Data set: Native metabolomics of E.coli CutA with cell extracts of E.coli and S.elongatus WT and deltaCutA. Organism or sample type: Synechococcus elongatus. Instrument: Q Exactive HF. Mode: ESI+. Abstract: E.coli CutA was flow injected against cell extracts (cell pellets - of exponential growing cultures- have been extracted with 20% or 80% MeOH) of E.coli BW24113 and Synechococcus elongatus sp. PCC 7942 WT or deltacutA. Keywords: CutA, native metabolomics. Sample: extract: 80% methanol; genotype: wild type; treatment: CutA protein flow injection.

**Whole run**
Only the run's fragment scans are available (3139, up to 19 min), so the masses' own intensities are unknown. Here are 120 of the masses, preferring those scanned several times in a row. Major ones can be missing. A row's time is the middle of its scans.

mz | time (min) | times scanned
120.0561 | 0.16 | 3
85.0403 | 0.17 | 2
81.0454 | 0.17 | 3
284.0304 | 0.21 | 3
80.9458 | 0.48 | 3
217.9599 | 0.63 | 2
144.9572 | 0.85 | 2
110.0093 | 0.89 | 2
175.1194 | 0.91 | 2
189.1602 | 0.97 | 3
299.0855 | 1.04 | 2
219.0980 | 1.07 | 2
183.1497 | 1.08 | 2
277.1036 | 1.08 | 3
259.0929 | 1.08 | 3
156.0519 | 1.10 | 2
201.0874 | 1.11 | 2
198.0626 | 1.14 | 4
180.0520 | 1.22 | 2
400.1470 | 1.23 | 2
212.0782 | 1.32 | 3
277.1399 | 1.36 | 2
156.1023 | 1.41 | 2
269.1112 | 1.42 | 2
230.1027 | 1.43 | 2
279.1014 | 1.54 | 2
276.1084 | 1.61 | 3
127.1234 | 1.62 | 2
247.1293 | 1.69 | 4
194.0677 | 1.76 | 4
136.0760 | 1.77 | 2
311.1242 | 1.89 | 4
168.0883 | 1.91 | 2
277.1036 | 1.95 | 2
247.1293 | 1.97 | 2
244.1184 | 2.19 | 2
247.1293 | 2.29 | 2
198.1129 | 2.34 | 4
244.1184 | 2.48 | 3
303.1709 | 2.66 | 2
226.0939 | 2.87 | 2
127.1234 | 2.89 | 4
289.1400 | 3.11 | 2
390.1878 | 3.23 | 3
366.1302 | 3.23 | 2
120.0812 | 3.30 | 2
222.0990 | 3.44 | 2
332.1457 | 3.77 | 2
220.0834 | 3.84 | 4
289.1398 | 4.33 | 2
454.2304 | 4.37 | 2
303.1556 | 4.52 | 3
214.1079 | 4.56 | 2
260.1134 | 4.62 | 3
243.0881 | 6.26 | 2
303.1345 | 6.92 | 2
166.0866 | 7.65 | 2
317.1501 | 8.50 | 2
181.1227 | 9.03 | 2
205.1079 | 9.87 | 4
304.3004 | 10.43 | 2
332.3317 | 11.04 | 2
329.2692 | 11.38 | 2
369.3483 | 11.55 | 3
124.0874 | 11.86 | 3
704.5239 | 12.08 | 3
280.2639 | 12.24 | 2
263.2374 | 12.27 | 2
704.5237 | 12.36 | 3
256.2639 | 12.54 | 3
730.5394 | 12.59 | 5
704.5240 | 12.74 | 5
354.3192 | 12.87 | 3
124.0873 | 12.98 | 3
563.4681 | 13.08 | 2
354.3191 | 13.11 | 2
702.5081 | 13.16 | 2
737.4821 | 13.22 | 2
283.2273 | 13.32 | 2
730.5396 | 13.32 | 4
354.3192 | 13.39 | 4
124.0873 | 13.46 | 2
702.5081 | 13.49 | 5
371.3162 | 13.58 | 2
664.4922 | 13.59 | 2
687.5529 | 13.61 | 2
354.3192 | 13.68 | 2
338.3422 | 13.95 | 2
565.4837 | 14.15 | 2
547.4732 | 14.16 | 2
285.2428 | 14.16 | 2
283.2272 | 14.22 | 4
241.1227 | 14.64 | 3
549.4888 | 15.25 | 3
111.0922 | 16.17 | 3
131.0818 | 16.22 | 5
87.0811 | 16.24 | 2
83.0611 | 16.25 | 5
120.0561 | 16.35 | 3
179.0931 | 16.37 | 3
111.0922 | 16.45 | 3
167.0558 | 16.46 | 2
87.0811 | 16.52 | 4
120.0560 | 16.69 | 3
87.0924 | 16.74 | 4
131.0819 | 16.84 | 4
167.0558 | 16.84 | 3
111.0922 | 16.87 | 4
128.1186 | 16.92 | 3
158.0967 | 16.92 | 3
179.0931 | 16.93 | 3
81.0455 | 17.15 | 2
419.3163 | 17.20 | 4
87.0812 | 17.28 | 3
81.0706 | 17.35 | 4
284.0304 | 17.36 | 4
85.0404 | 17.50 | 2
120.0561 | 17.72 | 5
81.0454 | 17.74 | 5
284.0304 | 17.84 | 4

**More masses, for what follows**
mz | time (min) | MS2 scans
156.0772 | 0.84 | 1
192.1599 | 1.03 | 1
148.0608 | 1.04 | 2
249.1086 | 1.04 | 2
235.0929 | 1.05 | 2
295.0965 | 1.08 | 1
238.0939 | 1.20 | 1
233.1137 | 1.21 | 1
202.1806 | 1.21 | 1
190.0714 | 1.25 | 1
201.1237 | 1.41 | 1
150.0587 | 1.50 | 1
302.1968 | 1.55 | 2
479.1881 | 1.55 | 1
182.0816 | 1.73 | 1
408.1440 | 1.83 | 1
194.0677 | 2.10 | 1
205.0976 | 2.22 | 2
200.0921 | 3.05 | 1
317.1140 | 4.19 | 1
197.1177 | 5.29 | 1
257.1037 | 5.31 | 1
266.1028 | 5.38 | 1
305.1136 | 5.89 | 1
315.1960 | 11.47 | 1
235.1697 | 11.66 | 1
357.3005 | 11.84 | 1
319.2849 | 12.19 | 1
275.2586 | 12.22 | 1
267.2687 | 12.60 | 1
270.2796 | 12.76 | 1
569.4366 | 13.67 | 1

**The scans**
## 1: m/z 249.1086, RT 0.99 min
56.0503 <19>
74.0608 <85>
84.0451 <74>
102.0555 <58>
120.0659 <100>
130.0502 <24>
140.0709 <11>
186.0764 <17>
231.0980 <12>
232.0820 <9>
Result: [M+H]+ of C9H16N2O6, probably gamma-glutamylthreonine, CC(O)C(NC(=O)CCC(N)C(=O)O)C(=O)O. Estimated probability 0.77. Class: Carboxylic acids and derivatives.
Candidates for C9H16N2O6 [M+H]+, with the chance of each:
- gamma-glutamylthreonine, CC(O)C(NC(=O)CCC(N)C(=O)O)C(=O)O (0.77)
- not listed (0.23)
Peaks:
- 56.0503 C3H6N+
- 74.0608 C3H8NO+
- 84.0451 C4H6NO+
- 102.0555 C4H8NO2+ from *CCC(N)C(=O)O
- 120.0659 C4H10NO3+ from *NC(C(=O)O)C(C)O
- 130.0502 C5H8NO3+ from *C(=O)CCC(N)C(=O)O
- 140.0709 C7H10NO2+
- 186.0764 C8H12NO4+
- 231.0980 C9H15N2O5+
- 232.0820 C9H14NO6+

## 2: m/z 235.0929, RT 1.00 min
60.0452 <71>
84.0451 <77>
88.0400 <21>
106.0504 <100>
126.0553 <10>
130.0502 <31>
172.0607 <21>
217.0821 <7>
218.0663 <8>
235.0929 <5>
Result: [M+H]+ of C8H14N2O6, probably NC(CCC(=O)NC(CO)C(=O)O)C(=O)O. Estimated probability 0.77. Class: Carboxylic acids and derivatives.
Candidates for C8H14N2O6 [M+H]+, with the chance of each:
- NC(CCC(=O)NC(CO)C(=O)O)C(=O)O (0.77)
- not listed (0.23)
Peaks:
- 60.0452 C2H6NO+
- 84.0451 C4H6NO+
- 88.0400 C3H6NO2+
- 106.0504 C3H8NO3+
- 126.0553 C6H8NO2+
- 130.0502 C5H8NO3+ from *C(=O)CCC(N)C(=O)O
- 172.0607 C7H10NO4+
- 217.0821 C8H13N2O5+
- 218.0663 C8H12NO6+
- 235.0929 C8H15N2O6+ (precursor)

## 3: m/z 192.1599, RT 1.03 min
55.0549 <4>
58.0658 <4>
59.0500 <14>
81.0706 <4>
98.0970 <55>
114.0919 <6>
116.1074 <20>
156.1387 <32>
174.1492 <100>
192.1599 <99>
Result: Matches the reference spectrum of Triisopropanolamine. Formula C9H21NO3, ion [M+H]+, structure CC(O)CN(CC(C)O)CC(C)O.
Peaks:
- 59.0500 C3H7O+
- 81.0706 C6H9+
- 98.0970 C6H12N+
- 114.0919 C6H12NO+
- 116.1074 C6H14NO+
- 156.1387 C9H18NO+
- 174.1492 C9H20NO2+
- 192.1599 C9H22NO3+ (precursor)

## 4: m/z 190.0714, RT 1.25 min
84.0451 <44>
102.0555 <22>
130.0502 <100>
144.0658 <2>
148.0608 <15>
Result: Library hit: N-acetyl-dl-glutamic acid; C7H11NO5; [M+H]+; CC(O)=NC(CCC(=O)O)C(=O)O. Class: Organic acids and derivatives > Carboxylic acids and derivatives.
Peaks:
- 84.0451 C4H6NO+
- 102.0555 C4H8NO2+
- 130.0502 C5H8NO3+ from *CC(N=C(C)O)C(=O)O
- 144.0658 C6H10NO3+
- 148.0608 C5H10NO4+

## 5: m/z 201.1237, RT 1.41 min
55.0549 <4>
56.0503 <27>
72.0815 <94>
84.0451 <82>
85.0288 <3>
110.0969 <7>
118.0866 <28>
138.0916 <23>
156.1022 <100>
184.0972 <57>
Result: [M+H]+ of C9H16N2O3; best candidate, uncertain: 2-(4-aminobut-2-enoylamino)-3-methylbutanoic acid, CC(C)C(NC(=O)C=CCN)C(=O)O. Estimated probability 0.55. Class: Carboxylic acids and derivatives.
Candidates for C9H16N2O3 [M+H]+, with the chance of each:
- 2-(4-aminobut-2-enoylamino)-3-methylbutanoic acid, CC(C)C(NC(=O)C=CCN)C(=O)O (0.55)
- CC=C(N)C(=O)NC(C(=O)O)C(C)C (in silico) (0.06)
- not listed (0.39)
Peaks:
- 56.0503 C3H6N+
- 72.0815 C4H10N+
- 84.0451 C4H6NO+
- 110.0969 C7H12N+
- 118.0866 C5H12NO2+
- 138.0916 C8H12NO+
- 156.1022 C8H14NO2+
- 184.0972 C9H14NO3+

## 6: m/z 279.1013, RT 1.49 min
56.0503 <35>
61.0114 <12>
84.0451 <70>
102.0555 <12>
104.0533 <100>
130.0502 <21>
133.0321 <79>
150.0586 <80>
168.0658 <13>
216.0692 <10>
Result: Neutral formula C10H18N2O5S ([M+H]+); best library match gamma-Glutamylmethionine, SMILES CSCCC(NC(=O)CCC(N)C(=O)O)C(=O)O. (Carboxylic acids and derivatives).
Peaks:
- 56.0503 C3H6N+
- 61.0114 C2H5S+
- 84.0451 C4H6NO+
- 102.0555 C4H8NO2+ from *CCC(N)C(=O)O
- 104.0533 C4H10NS+
- 130.0502 C5H8NO3+ from *C(=O)CCC(N)C(=O)O
- 133.0321 C5H9O2S+ from *C(CCSC)C(=O)O
- 150.0586 C5H12NO2S+ from *NC(CCSC)C(=O)O
- 168.0658 C8H10NO3+
- 216.0692 C9H14NO3S+

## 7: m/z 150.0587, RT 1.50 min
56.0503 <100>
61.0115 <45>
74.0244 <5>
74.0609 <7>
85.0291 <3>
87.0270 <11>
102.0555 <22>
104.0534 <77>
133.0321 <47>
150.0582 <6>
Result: Level 2: Methionine | C5H11NO2S | [M+H]+ | CSCCC(N)C(=O)O. (Organic acids and derivatives / Carboxylic acids and derivatives).
Peaks:
- 56.0503 C3H6N+
- 61.0115 C2H5S+
- 74.0244 C2H4NO2+
- 74.0609 C3H8NO+
- 85.0291 C4H5O2+
- 87.0270 C4H7S+
- 102.0555 C4H8NO2+
- 104.0534 C4H10NS+
- 133.0321 C5H9O2S+
- 150.0582 C5H12NO2S+ (precursor)

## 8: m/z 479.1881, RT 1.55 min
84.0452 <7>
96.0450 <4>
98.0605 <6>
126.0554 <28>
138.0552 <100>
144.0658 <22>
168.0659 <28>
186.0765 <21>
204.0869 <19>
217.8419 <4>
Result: Likely (NAG)(NAM)-None, CC(=O)NC1C(OC2C(CO)OC(O)C(NC(C)=O)C2OC(C)C(=O)O)OC(CO)C(O)C1O or a close isomer (C19H32N2O13, [M+H-H2O]+). Estimated probability 0.82. Class: Organooxygen compounds.
Candidates, with the chance of each:
- (NAG)(NAM)-None, CC(=O)NC1C(OC2C(CO)OC(O)C(NC(C)=O)C2OC(C)C(=O)O)OC(CO)C(O)C1O as [M+H-H2O]+ (0.48)
- (NAG)(anNAM)-None, CC(=O)NC1C(OC2C3COC(O3)C(NC(C)=O)C2OC(C)C(=O)O)OC(CO)C(O)C1O as [M+H]+ (0.07)
- beta-MurNAc-(1->4)-GlcpNAc, CC(=O)NC1C(O)OC(CO)C(OC2OC(CO)C(O)C(OC(C)C(=O)O)C2NC(C)=O)C1O as [M+H-H2O]+ (0.07)
- CC(=O)NC1C(OC(=O)C(C)OC2C(O)C(CO)OC(O)C2NC(C)=O)OC(CO)C(O)C1O as [M+H-H2O]+ (0.03)
- not listed (0.35)
Peaks:
- 84.0452 C4H6NO+
- 98.0605 C5H8NO+
- 126.0554 C6H8NO2+
- 138.0552 C7H8NO2+
- 144.0658 C6H10NO3+
- 168.0659 C8H10NO3+
- 186.0765 C8H12NO4+
- 204.0869 C8H14NO5+

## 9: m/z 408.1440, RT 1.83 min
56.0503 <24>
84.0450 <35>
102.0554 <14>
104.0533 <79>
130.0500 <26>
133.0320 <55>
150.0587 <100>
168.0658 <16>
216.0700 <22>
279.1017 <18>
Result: [M+H]+ of C15H25N3O8S; best candidate, uncertain: gamma-Glutamyl-gamma-glutamyl-methionine, CSCCC(NC(=O)CCC(NC(=O)CCC(N)C(=O)O)C(=O)O)C(=O)O. Estimated probability 0.53. Class: Carboxylic acids and derivatives.
Candidates for C15H25N3O8S [M+H]+, with the chance of each:
- gamma-Glutamyl-gamma-glutamyl-methionine, CSCCC(NC(=O)CCC(NC(=O)CCC(N)C(=O)O)C(=O)O)C(=O)O (0.53)
- not listed (0.47)
Peaks:
- 56.0503 C3H6N+
- 84.0450 C4H6NO+
- 102.0554 C4H8NO2+
- 104.0533 C4H10NS+
- 130.0500 C5H8NO3+
- 133.0320 C5H9O2S+
- 150.0587 C5H12NO2S+
- 168.0658 C8H10NO3+
- 216.0700 C9H14NO3S+
- 279.1017 C10H19N2O5S+

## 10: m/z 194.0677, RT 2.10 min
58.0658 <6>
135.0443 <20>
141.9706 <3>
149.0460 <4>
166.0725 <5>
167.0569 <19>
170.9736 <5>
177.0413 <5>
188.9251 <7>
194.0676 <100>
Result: [M+H]+ of C7H7N5O2; best candidate, uncertain: 6-(hydroxymethyl)-2-imino-1H-pteridin-4-ol, N=c1nc(O)c2nc(CO)cnc2[nH]1. Estimated probability 0.61. Class: Pteridines and derivatives.
Candidates for C7H7N5O2 [M+H]+, with the chance of each:
- 6-(hydroxymethyl)-2-imino-1H-pteridin-4-ol, N=c1nc(O)c2nc(CO)cnc2[nH]1 (0.61)
- not listed (0.39)
Peaks:
- 135.0443 C6H5N3O+•
- 149.0460 C6H5N4O+
- 166.0725 C6H8N5O+
- 167.0569 C6H7N4O2+
- 177.0413 C7H5N4O2+
- 194.0676 C7H8N5O2+ (precursor)

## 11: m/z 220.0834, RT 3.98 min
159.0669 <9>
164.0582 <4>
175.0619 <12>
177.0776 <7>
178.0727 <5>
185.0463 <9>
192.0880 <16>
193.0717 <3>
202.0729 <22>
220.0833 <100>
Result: C9H9N5O2, [M+H]+, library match (level 2). SMILES CCC(=O)c1cnc2[nH]c(N)nc(=O)c2n1.
Peaks:
- 159.0669 C8H7N4+
- 164.0582 C6H6N5O+ from *c1cnc2[nH]c(N)nc(=O)c2n1
- 175.0619 C8H7N4O+
- 177.0776 C8H9N4O+
- 178.0727 C7H8N5O+
- 185.0463 C9H5N4O+
- 192.0880 C8H10N5O+
- 202.0729 C9H8N5O+
- 220.0833 C9H10N5O2+ (precursor)

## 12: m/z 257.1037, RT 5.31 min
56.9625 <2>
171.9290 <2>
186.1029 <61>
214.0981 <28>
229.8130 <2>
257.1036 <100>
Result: Tentatively Lumiflavin, Cc1cc2nc3c(O)nc(=O)nc-3n(C)c2cc1C or a related isomer (C13H12N4O2, [M+H]+). Estimated probability 0.51. Class: Pteridines and derivatives.
Candidates for C13H12N4O2 [M+H]+, with the chance of each:
- Lumiflavin, Cc1cc2nc3c(O)nc(=O)nc-3n(C)c2cc1C (0.39)
- 8,9,10-trimethylbenzo[g]pteridine-2,4-dione, Cc1ccc2nc3c(=O)[nH]c(=O)nc-3n(C)c2c1C (0.06)
- not listed (0.55)
Peaks:
- 186.1029 C11H12N3+
- 214.0981 C12H12N3O+
- 257.1036 C13H13N4O2+ (precursor)

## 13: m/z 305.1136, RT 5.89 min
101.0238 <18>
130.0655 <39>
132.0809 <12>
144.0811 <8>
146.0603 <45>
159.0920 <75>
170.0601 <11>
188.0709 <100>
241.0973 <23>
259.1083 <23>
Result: C15H16N2O5, seen as [M+H]+; assigned to 2-(3-carboxypropanoylamino)-3-indol-3-ylpropanoic acid, O=C(O)CCC(=O)NC(Cc1c[nH]c2ccccc12)C(=O)O. Estimated probability 0.90. Class: Carboxylic acids and derivatives.
Candidates for C15H16N2O5 [M+H]+, with the chance of each:
- 2-(3-carboxypropanoylamino)-3-indol-3-ylpropanoic acid, O=C(O)CCC(=O)NC(Cc1c[nH]c2ccccc12)C(=O)O (0.90)
- not listed (0.10)
Peaks:
- 101.0238 C4H5O3+ from *C(=O)CCC(=O)O
- 130.0655 C9H8N+ indolylmethyl (quinolinium)
- 132.0809 C9H10N+ from *Cc1c[nH]c2ccccc12
- 144.0811 C10H10N+
- 146.0603 C9H8NO+
- 159.0920 C10H11N2+ tryptophan immonium
- 170.0601 C11H8NO+
- 188.0709 C11H10NO2+ from *C(Cc1c[nH]c2ccccc12)C(=O)O
- 259.1083 C14H15N2O3+

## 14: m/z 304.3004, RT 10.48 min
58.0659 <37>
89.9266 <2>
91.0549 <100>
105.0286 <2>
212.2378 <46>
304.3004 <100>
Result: Benzododecinium, CCCCCCCCCCCC[N+](C)(C)Cc1ccccc1 or a close isomer (C21H38N, [M]+). Estimated probability 0.97. Class: Benzene and substituted derivatives.
Peaks:
- 58.0659 C3H8N+
- 91.0549 C7H7+
- 212.2378 C14H30N+
- 304.3004 C21H38N+ (precursor)

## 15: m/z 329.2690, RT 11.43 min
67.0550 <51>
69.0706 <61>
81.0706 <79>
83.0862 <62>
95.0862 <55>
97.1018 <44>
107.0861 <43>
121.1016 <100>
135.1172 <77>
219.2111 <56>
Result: Lipid MG 16:1 (C19H36O4, [M+H]+); chains and positions are not fixed. Estimated probability 0.98.
Peaks:
- 67.0550 C5H7+
- 69.0706 C5H9+
- 81.0706 C6H9+
- 83.0862 C6H11+
- 95.0862 C7H11+
- 97.1018 C7H13+
- 107.0861 C8H11+
- 121.1016 C9H13+
- 135.1172 C10H15+
- 219.2111 C16H27+

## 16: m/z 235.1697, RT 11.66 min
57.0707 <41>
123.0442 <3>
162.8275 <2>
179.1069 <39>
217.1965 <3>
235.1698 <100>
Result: [M+H]+ of C15H22O2, probably 3,5-Ditert-butyl-4-hydroxybenzaldehyde, CC(C)(C)c1cc(C=O)cc(C(C)(C)C)c1O. Estimated probability 0.88.
Candidates for C15H22O2 [M+H]+, with the chance of each:
- 3,5-Ditert-butyl-4-hydroxybenzaldehyde, CC(C)(C)c1cc(C=O)cc(C(C)(C)C)c1O (0.88)
- 3,5-Di-tert-butylsalicylaldehyde, CC(C)(C)c1cc(C=O)c(O)c(C(C)(C)C)c1 (0.06)
- not listed (0.06)
Peaks:
- 57.0707 C4H9+ from *C(C)(C)C
- 123.0442 C7H7O2+
- 179.1069 C11H15O2+ from *c1cc(C=O)cc(C(C)(C)C)c1O
- 235.1698 C15H23O2+ (precursor)

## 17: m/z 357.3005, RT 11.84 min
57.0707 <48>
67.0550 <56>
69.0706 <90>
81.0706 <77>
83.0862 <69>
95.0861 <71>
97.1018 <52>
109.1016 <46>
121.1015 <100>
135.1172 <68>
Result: Tentatively the lipid MG 18:1 (C21H40O4, [M+H]+). Estimated probability 0.51.
Peaks:
- 57.0707 C4H9+
- 67.0550 C5H7+
- 69.0706 C5H9+
- 81.0706 C6H9+
- 83.0862 C6H11+
- 95.0861 C7H11+
- 97.1018 C7H13+
- 109.1016 C8H13+
- 121.1015 C9H13+
- 135.1172 C10H15+

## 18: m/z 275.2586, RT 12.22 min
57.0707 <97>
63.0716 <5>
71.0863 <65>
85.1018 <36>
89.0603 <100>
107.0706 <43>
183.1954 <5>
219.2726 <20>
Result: Likely 2-(2-dodecoxyethoxy)ethanol, CCCCCCCCCCCCOCCOCCO or a close isomer (C16H34O3, [M+H]+). Estimated probability 0.76. Class: Organooxygen compounds.
Peaks:
- 57.0707 C4H9+
- 71.0863 C5H11+
- 85.1018 C6H13+
- 107.0706 C4H11O3+

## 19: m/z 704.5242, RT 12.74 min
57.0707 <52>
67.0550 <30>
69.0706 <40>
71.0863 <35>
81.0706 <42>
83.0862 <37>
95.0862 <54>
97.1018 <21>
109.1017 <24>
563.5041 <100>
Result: Level 3: PE 33:1 | C38H74NO8P | [M+H]+. Sum composition; the individual chains are not resolved.
Peaks:
- 57.0707 C4H9+
- 67.0550 C5H7+
- 69.0706 C5H9+
- 71.0863 C5H11+
- 81.0706 C6H9+
- 83.0862 C6H11+
- 95.0862 C7H11+
- 97.1018 C7H13+
- 109.1017 C8H13+

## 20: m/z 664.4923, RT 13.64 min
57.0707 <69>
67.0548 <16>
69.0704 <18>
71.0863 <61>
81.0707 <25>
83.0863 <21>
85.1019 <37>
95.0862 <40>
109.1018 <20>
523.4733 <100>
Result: PE 30:0, C35H70NO8P, [M+H]+; phosphatidylethanolamine by its class-specific fragments.
Peaks:
- 57.0707 C4H9+
- 67.0548 C5H7+
- 69.0704 C5H9+
- 71.0863 C5H11+
- 81.0707 C6H9+
- 83.0863 C6H11+
- 85.1019 C6H13+
- 95.0862 C7H11+
- 109.1018 C8H13+
- 523.4733 C33H63O4+

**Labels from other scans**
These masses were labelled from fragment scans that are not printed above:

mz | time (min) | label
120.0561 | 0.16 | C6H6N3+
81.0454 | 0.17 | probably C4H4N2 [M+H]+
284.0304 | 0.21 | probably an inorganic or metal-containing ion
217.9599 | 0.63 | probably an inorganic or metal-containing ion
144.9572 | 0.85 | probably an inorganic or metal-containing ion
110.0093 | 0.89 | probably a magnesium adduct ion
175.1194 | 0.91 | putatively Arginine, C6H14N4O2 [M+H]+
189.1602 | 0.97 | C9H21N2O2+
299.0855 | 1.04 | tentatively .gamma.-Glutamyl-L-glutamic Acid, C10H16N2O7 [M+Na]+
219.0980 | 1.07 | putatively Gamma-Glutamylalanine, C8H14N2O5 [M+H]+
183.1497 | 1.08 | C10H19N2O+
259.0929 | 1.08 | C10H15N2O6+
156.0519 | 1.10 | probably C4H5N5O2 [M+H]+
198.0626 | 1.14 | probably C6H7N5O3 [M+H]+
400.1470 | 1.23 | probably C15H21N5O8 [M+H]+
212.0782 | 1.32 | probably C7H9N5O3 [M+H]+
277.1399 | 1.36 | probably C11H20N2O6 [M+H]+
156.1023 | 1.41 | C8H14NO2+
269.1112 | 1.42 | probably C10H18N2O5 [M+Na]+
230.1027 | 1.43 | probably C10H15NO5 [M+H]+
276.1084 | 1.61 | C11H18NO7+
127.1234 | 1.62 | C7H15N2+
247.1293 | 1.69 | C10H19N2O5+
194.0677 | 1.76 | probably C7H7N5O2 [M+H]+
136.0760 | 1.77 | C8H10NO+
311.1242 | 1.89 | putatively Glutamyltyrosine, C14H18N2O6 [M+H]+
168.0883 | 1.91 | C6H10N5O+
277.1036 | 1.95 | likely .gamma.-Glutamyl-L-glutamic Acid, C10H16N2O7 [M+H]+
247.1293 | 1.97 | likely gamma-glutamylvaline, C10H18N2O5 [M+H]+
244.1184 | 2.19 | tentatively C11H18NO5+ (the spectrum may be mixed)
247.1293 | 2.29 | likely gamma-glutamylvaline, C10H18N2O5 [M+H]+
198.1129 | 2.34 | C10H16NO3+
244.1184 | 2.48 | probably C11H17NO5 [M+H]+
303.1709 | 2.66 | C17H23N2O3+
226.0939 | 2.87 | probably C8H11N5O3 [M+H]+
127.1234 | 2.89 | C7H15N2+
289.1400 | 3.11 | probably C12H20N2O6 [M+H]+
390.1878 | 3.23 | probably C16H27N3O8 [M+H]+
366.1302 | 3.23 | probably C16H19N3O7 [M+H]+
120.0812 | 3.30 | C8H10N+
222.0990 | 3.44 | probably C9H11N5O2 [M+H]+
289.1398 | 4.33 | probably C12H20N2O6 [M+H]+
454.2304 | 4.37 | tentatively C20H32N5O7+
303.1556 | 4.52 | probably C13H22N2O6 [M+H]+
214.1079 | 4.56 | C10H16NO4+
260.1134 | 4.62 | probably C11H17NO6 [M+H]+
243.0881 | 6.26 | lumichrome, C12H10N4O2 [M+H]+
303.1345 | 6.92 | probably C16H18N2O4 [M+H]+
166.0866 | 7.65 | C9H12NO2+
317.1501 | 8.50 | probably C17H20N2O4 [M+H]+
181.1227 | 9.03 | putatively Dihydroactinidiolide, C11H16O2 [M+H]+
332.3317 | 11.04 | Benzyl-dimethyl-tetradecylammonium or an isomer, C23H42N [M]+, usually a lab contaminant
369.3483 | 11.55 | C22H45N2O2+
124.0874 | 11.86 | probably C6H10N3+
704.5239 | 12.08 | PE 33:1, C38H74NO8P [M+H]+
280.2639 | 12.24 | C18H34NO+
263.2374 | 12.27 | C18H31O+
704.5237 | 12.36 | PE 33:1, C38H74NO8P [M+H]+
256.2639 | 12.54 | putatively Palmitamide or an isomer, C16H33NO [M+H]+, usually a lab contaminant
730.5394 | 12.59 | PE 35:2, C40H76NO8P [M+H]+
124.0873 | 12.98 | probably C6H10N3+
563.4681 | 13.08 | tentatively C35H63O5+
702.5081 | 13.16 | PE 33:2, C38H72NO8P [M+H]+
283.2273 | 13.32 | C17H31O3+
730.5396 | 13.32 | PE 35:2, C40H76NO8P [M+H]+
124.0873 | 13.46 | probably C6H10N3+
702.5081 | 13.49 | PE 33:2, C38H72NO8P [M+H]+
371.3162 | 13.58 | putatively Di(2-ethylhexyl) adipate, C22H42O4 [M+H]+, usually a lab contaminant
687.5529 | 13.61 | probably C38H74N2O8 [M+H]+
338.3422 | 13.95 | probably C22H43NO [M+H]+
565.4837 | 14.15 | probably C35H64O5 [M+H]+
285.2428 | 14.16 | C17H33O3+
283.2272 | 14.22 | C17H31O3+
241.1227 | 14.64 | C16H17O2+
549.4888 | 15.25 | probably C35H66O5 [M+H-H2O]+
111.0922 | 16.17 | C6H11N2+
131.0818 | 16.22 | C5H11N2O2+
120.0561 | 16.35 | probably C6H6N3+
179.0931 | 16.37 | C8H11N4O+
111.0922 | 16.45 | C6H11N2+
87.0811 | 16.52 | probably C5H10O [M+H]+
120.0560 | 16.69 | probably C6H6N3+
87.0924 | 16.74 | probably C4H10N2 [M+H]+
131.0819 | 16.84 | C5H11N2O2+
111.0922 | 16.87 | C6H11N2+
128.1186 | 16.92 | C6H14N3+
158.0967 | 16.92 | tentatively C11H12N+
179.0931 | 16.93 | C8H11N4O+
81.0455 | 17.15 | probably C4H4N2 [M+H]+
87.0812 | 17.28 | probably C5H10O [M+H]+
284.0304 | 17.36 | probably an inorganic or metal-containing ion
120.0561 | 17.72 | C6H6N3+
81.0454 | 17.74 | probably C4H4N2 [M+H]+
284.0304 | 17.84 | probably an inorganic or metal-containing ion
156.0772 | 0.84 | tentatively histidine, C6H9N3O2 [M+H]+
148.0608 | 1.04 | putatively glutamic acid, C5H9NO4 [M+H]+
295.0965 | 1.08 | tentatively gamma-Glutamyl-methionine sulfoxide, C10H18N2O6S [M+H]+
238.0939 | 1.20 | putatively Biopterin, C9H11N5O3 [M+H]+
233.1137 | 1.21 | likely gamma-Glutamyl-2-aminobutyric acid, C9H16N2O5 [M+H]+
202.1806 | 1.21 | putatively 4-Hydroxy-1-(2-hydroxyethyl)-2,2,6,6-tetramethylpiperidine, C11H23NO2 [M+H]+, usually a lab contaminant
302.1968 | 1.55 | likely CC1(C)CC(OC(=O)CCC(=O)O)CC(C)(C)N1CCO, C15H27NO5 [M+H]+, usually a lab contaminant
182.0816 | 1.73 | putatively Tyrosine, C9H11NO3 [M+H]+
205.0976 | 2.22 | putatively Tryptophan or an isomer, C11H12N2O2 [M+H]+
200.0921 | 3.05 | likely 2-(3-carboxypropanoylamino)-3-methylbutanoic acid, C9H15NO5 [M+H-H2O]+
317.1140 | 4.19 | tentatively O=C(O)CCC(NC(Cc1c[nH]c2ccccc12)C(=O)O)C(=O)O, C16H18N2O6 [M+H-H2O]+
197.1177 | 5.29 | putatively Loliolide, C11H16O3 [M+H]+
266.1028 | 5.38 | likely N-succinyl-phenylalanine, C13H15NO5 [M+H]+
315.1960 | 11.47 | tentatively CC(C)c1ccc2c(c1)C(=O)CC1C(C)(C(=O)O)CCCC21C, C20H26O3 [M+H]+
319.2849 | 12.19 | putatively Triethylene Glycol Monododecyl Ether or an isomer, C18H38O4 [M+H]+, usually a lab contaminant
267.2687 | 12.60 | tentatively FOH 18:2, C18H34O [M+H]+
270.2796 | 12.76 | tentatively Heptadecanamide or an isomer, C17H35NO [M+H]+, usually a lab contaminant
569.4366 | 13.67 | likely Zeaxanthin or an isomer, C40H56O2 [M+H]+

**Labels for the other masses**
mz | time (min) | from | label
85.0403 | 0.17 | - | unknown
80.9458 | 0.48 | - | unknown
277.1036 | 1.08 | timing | probably [M+H]+ of the molecule that gives 299.0855 (tentatively .gamma.-Glutamyl-L-glutamic Acid)
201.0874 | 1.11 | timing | probably [M+H-H2O]+ of the molecule that gives 219.0980 (putatively Gamma-Glutamylalanine)
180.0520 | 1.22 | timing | probably [M+H-H2O]+ of the molecule that gives 198.0626 (C6H7N5O3)
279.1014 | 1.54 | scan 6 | putatively gamma-Glutamylmethionine, C10H18N2O5S [M+H]+
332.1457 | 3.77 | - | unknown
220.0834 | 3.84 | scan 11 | putatively CCC(=O)c1cnc2[nH]c(N)nc(=O)c2n1, C9H9N5O2 [M+H]+
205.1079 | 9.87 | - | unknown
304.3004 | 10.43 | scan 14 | Benzododecinium or an isomer, C21H38N [M]+, usually a lab contaminant
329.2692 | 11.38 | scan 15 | MG 16:1, C19H36O4 [M+H]+
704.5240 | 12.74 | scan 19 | PE 33:1, C38H74NO8P [M+H]+
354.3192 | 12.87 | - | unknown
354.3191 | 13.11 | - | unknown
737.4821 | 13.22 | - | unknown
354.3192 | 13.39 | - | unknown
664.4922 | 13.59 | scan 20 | PE 30:0, C35H70NO8P [M+H]+
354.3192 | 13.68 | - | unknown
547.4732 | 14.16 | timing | probably [M+H-H2O]+ of the molecule that gives 565.4837 (C35H64O5)
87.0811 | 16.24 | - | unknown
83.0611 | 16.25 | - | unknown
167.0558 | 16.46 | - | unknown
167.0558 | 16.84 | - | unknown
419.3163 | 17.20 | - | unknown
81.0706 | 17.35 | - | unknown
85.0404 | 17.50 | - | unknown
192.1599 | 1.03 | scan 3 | putatively Triisopropanolamine, C9H21NO3 [M+H]+, usually a lab contaminant
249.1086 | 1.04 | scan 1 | likely gamma-glutamylthreonine, C9H16N2O6 [M+H]+
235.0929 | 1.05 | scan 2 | likely NC(CCC(=O)NC(CO)C(=O)O)C(=O)O, C8H14N2O6 [M+H]+
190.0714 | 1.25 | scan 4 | putatively N-acetyl-dl-glutamic acid, C7H11NO5 [M+H]+
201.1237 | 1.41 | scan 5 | tentatively 2-(4-aminobut-2-enoylamino)-3-methylbutanoic acid, C9H16N2O3 [M+H]+
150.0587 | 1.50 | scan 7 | putatively Methionine, C5H11NO2S [M+H]+
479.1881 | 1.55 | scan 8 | likely (NAG)(NAM)-None or an isomer, C19H32N2O13 [M+H-H2O]+
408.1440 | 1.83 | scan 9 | tentatively gamma-Glutamyl-gamma-glutamyl-methionine, C15H25N3O8S [M+H]+
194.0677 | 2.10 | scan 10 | tentatively 6-(hydroxymethyl)-2-imino-1H-pteridin-4-ol, C7H7N5O2 [M+H]+
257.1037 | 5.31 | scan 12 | tentatively Lumiflavin or an isomer, C13H12N4O2 [M+H]+
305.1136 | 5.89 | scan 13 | 2-(3-carboxypropanoylamino)-3-indol-3-ylpropanoic acid, C15H16N2O5 [M+H]+
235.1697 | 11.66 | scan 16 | likely 3,5-Ditert-butyl-4-hydroxybenzaldehyde, C15H22O2 [M+H]+, usually a lab contaminant
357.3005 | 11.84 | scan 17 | tentatively MG 18:1, C21H40O4 [M+H]+
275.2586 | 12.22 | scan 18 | likely 2-(2-dodecoxyethoxy)ethanol or an isomer, C16H34O3 [M+H]+, usually a lab contaminant

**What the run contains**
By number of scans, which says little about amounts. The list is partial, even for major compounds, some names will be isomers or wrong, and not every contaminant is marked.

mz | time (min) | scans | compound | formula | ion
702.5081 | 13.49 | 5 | PE 33:2 | C38H72NO8P | [M+H]+
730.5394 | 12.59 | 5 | PE 35:2 | C40H76NO8P | [M+H]+
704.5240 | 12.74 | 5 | PE 33:1 | C38H74NO8P | [M+H]+
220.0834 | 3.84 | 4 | putatively CCC(=O)c1cnc2[nH]c(N)nc(=O)c2n1 | C9H9N5O2 | [M+H]+
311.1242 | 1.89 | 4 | putatively Glutamyltyrosine | C14H18N2O6 | [M+H]+
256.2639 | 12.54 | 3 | putatively Palmitamide or an isomer, usually a lab contaminant | C16H33NO | [M+H]+
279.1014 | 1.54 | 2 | putatively gamma-Glutamylmethionine | C10H18N2O5S | [M+H]+
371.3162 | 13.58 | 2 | putatively Di(2-ethylhexyl) adipate, usually a lab contaminant | C22H42O4 | [M+H]+
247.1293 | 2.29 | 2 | likely gamma-glutamylvaline | C10H18N2O5 | [M+H]+
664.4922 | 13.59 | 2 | PE 30:0 | C35H70NO8P | [M+H]+
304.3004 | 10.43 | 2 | Benzododecinium or an isomer, usually a lab contaminant | C21H38N | [M]+
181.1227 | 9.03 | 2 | putatively Dihydroactinidiolide | C11H16O2 | [M+H]+
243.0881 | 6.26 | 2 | lumichrome | C12H10N4O2 | [M+H]+
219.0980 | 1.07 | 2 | putatively Gamma-Glutamylalanine | C8H14N2O5 | [M+H]+
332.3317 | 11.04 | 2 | Benzyl-dimethyl-tetradecylammonium or an isomer, usually a lab contaminant | C23H42N | [M]+
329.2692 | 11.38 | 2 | MG 16:1 | C19H36O4 | [M+H]+
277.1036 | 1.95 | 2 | likely .gamma.-Glutamyl-L-glutamic Acid | C10H16N2O7 | [M+H]+
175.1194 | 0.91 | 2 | putatively Arginine | C6H14N4O2 | [M+H]+
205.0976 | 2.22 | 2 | putatively Tryptophan or an isomer | C11H12N2O2 | [M+H]+
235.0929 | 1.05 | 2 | likely NC(CCC(=O)NC(CO)C(=O)O)C(=O)O | C8H14N2O6 | [M+H]+
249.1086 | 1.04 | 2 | likely gamma-glutamylthreonine | C9H16N2O6 | [M+H]+
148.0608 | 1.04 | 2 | putatively glutamic acid | C5H9NO4 | [M+H]+
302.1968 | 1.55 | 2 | likely CC1(C)CC(OC(=O)CCC(=O)O)CC(C)(C)N1CCO, usually a lab contaminant | C15H27NO5 | [M+H]+
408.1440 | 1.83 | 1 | tentatively gamma-Glutamyl-gamma-glutamyl-methionine | C15H25N3O8S | [M+H]+
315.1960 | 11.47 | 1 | tentatively CC(C)c1ccc2c(c1)C(=O)CC1C(C)(C(=O)O)CCCC21C | C20H26O3 | [M+H]+
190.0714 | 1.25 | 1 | putatively N-acetyl-dl-glutamic acid | C7H11NO5 | [M+H]+
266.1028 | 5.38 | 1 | likely N-succinyl-phenylalanine | C13H15NO5 | [M+H]+
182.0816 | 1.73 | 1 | putatively Tyrosine | C9H11NO3 | [M+H]+
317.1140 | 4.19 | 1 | tentatively O=C(O)CCC(NC(Cc1c[nH]c2ccccc12)C(=O)O)C(=O)O | C16H18N2O6 | [M+H-H2O]+
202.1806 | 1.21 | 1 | putatively 4-Hydroxy-1-(2-hydroxyethyl)-2,2,6,6-tetramethylpiperidine, usually a lab contaminant | C11H23NO2 | [M+H]+
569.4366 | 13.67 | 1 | likely Zeaxanthin or an isomer | C40H56O2 | [M+H]+
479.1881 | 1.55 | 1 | likely (NAG)(NAM)-None or an isomer | C19H32N2O13 | [M+H-H2O]+
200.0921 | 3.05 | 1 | likely 2-(3-carboxypropanoylamino)-3-methylbutanoic acid | C9H15NO5 | [M+H-H2O]+
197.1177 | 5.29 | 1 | putatively Loliolide | C11H16O3 | [M+H]+
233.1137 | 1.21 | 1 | likely gamma-Glutamyl-2-aminobutyric acid | C9H16N2O5 | [M+H]+
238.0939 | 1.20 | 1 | putatively Biopterin | C9H11N5O3 | [M+H]+
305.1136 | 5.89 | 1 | 2-(3-carboxypropanoylamino)-3-indol-3-ylpropanoic acid | C15H16N2O5 | [M+H]+
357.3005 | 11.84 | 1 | tentatively MG 18:1 | C21H40O4 | [M+H]+
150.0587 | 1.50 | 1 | putatively Methionine | C5H11NO2S | [M+H]+
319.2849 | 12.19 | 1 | putatively Triethylene Glycol Monododecyl Ether or an isomer, usually a lab contaminant | C18H38O4 | [M+H]+
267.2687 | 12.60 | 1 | tentatively FOH 18:2 | C18H34O | [M+H]+
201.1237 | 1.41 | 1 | tentatively 2-(4-aminobut-2-enoylamino)-3-methylbutanoic acid | C9H16N2O3 | [M+H]+
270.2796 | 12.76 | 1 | tentatively Heptadecanamide or an isomer, usually a lab contaminant | C17H35NO | [M+H]+
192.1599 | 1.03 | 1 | putatively Triisopropanolamine, usually a lab contaminant | C9H21NO3 | [M+H]+
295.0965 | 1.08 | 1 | tentatively gamma-Glutamyl-methionine sulfoxide | C10H18N2O6S | [M+H]+
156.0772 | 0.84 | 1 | tentatively histidine | C6H9N3O2 | [M+H]+
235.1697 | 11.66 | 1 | likely 3,5-Ditert-butyl-4-hydroxybenzaldehyde, usually a lab contaminant | C15H22O2 | [M+H]+
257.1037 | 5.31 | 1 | tentatively Lumiflavin or an isomer | C13H12N4O2 | [M+H]+
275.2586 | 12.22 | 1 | likely 2-(2-dodecoxyethoxy)ethanol or an isomer, usually a lab contaminant | C16H34O3 | [M+H]+
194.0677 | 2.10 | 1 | tentatively 6-(hydroxymethyl)-2-imino-1H-pteridin-4-ol | C7H7N5O2 | [M+H]+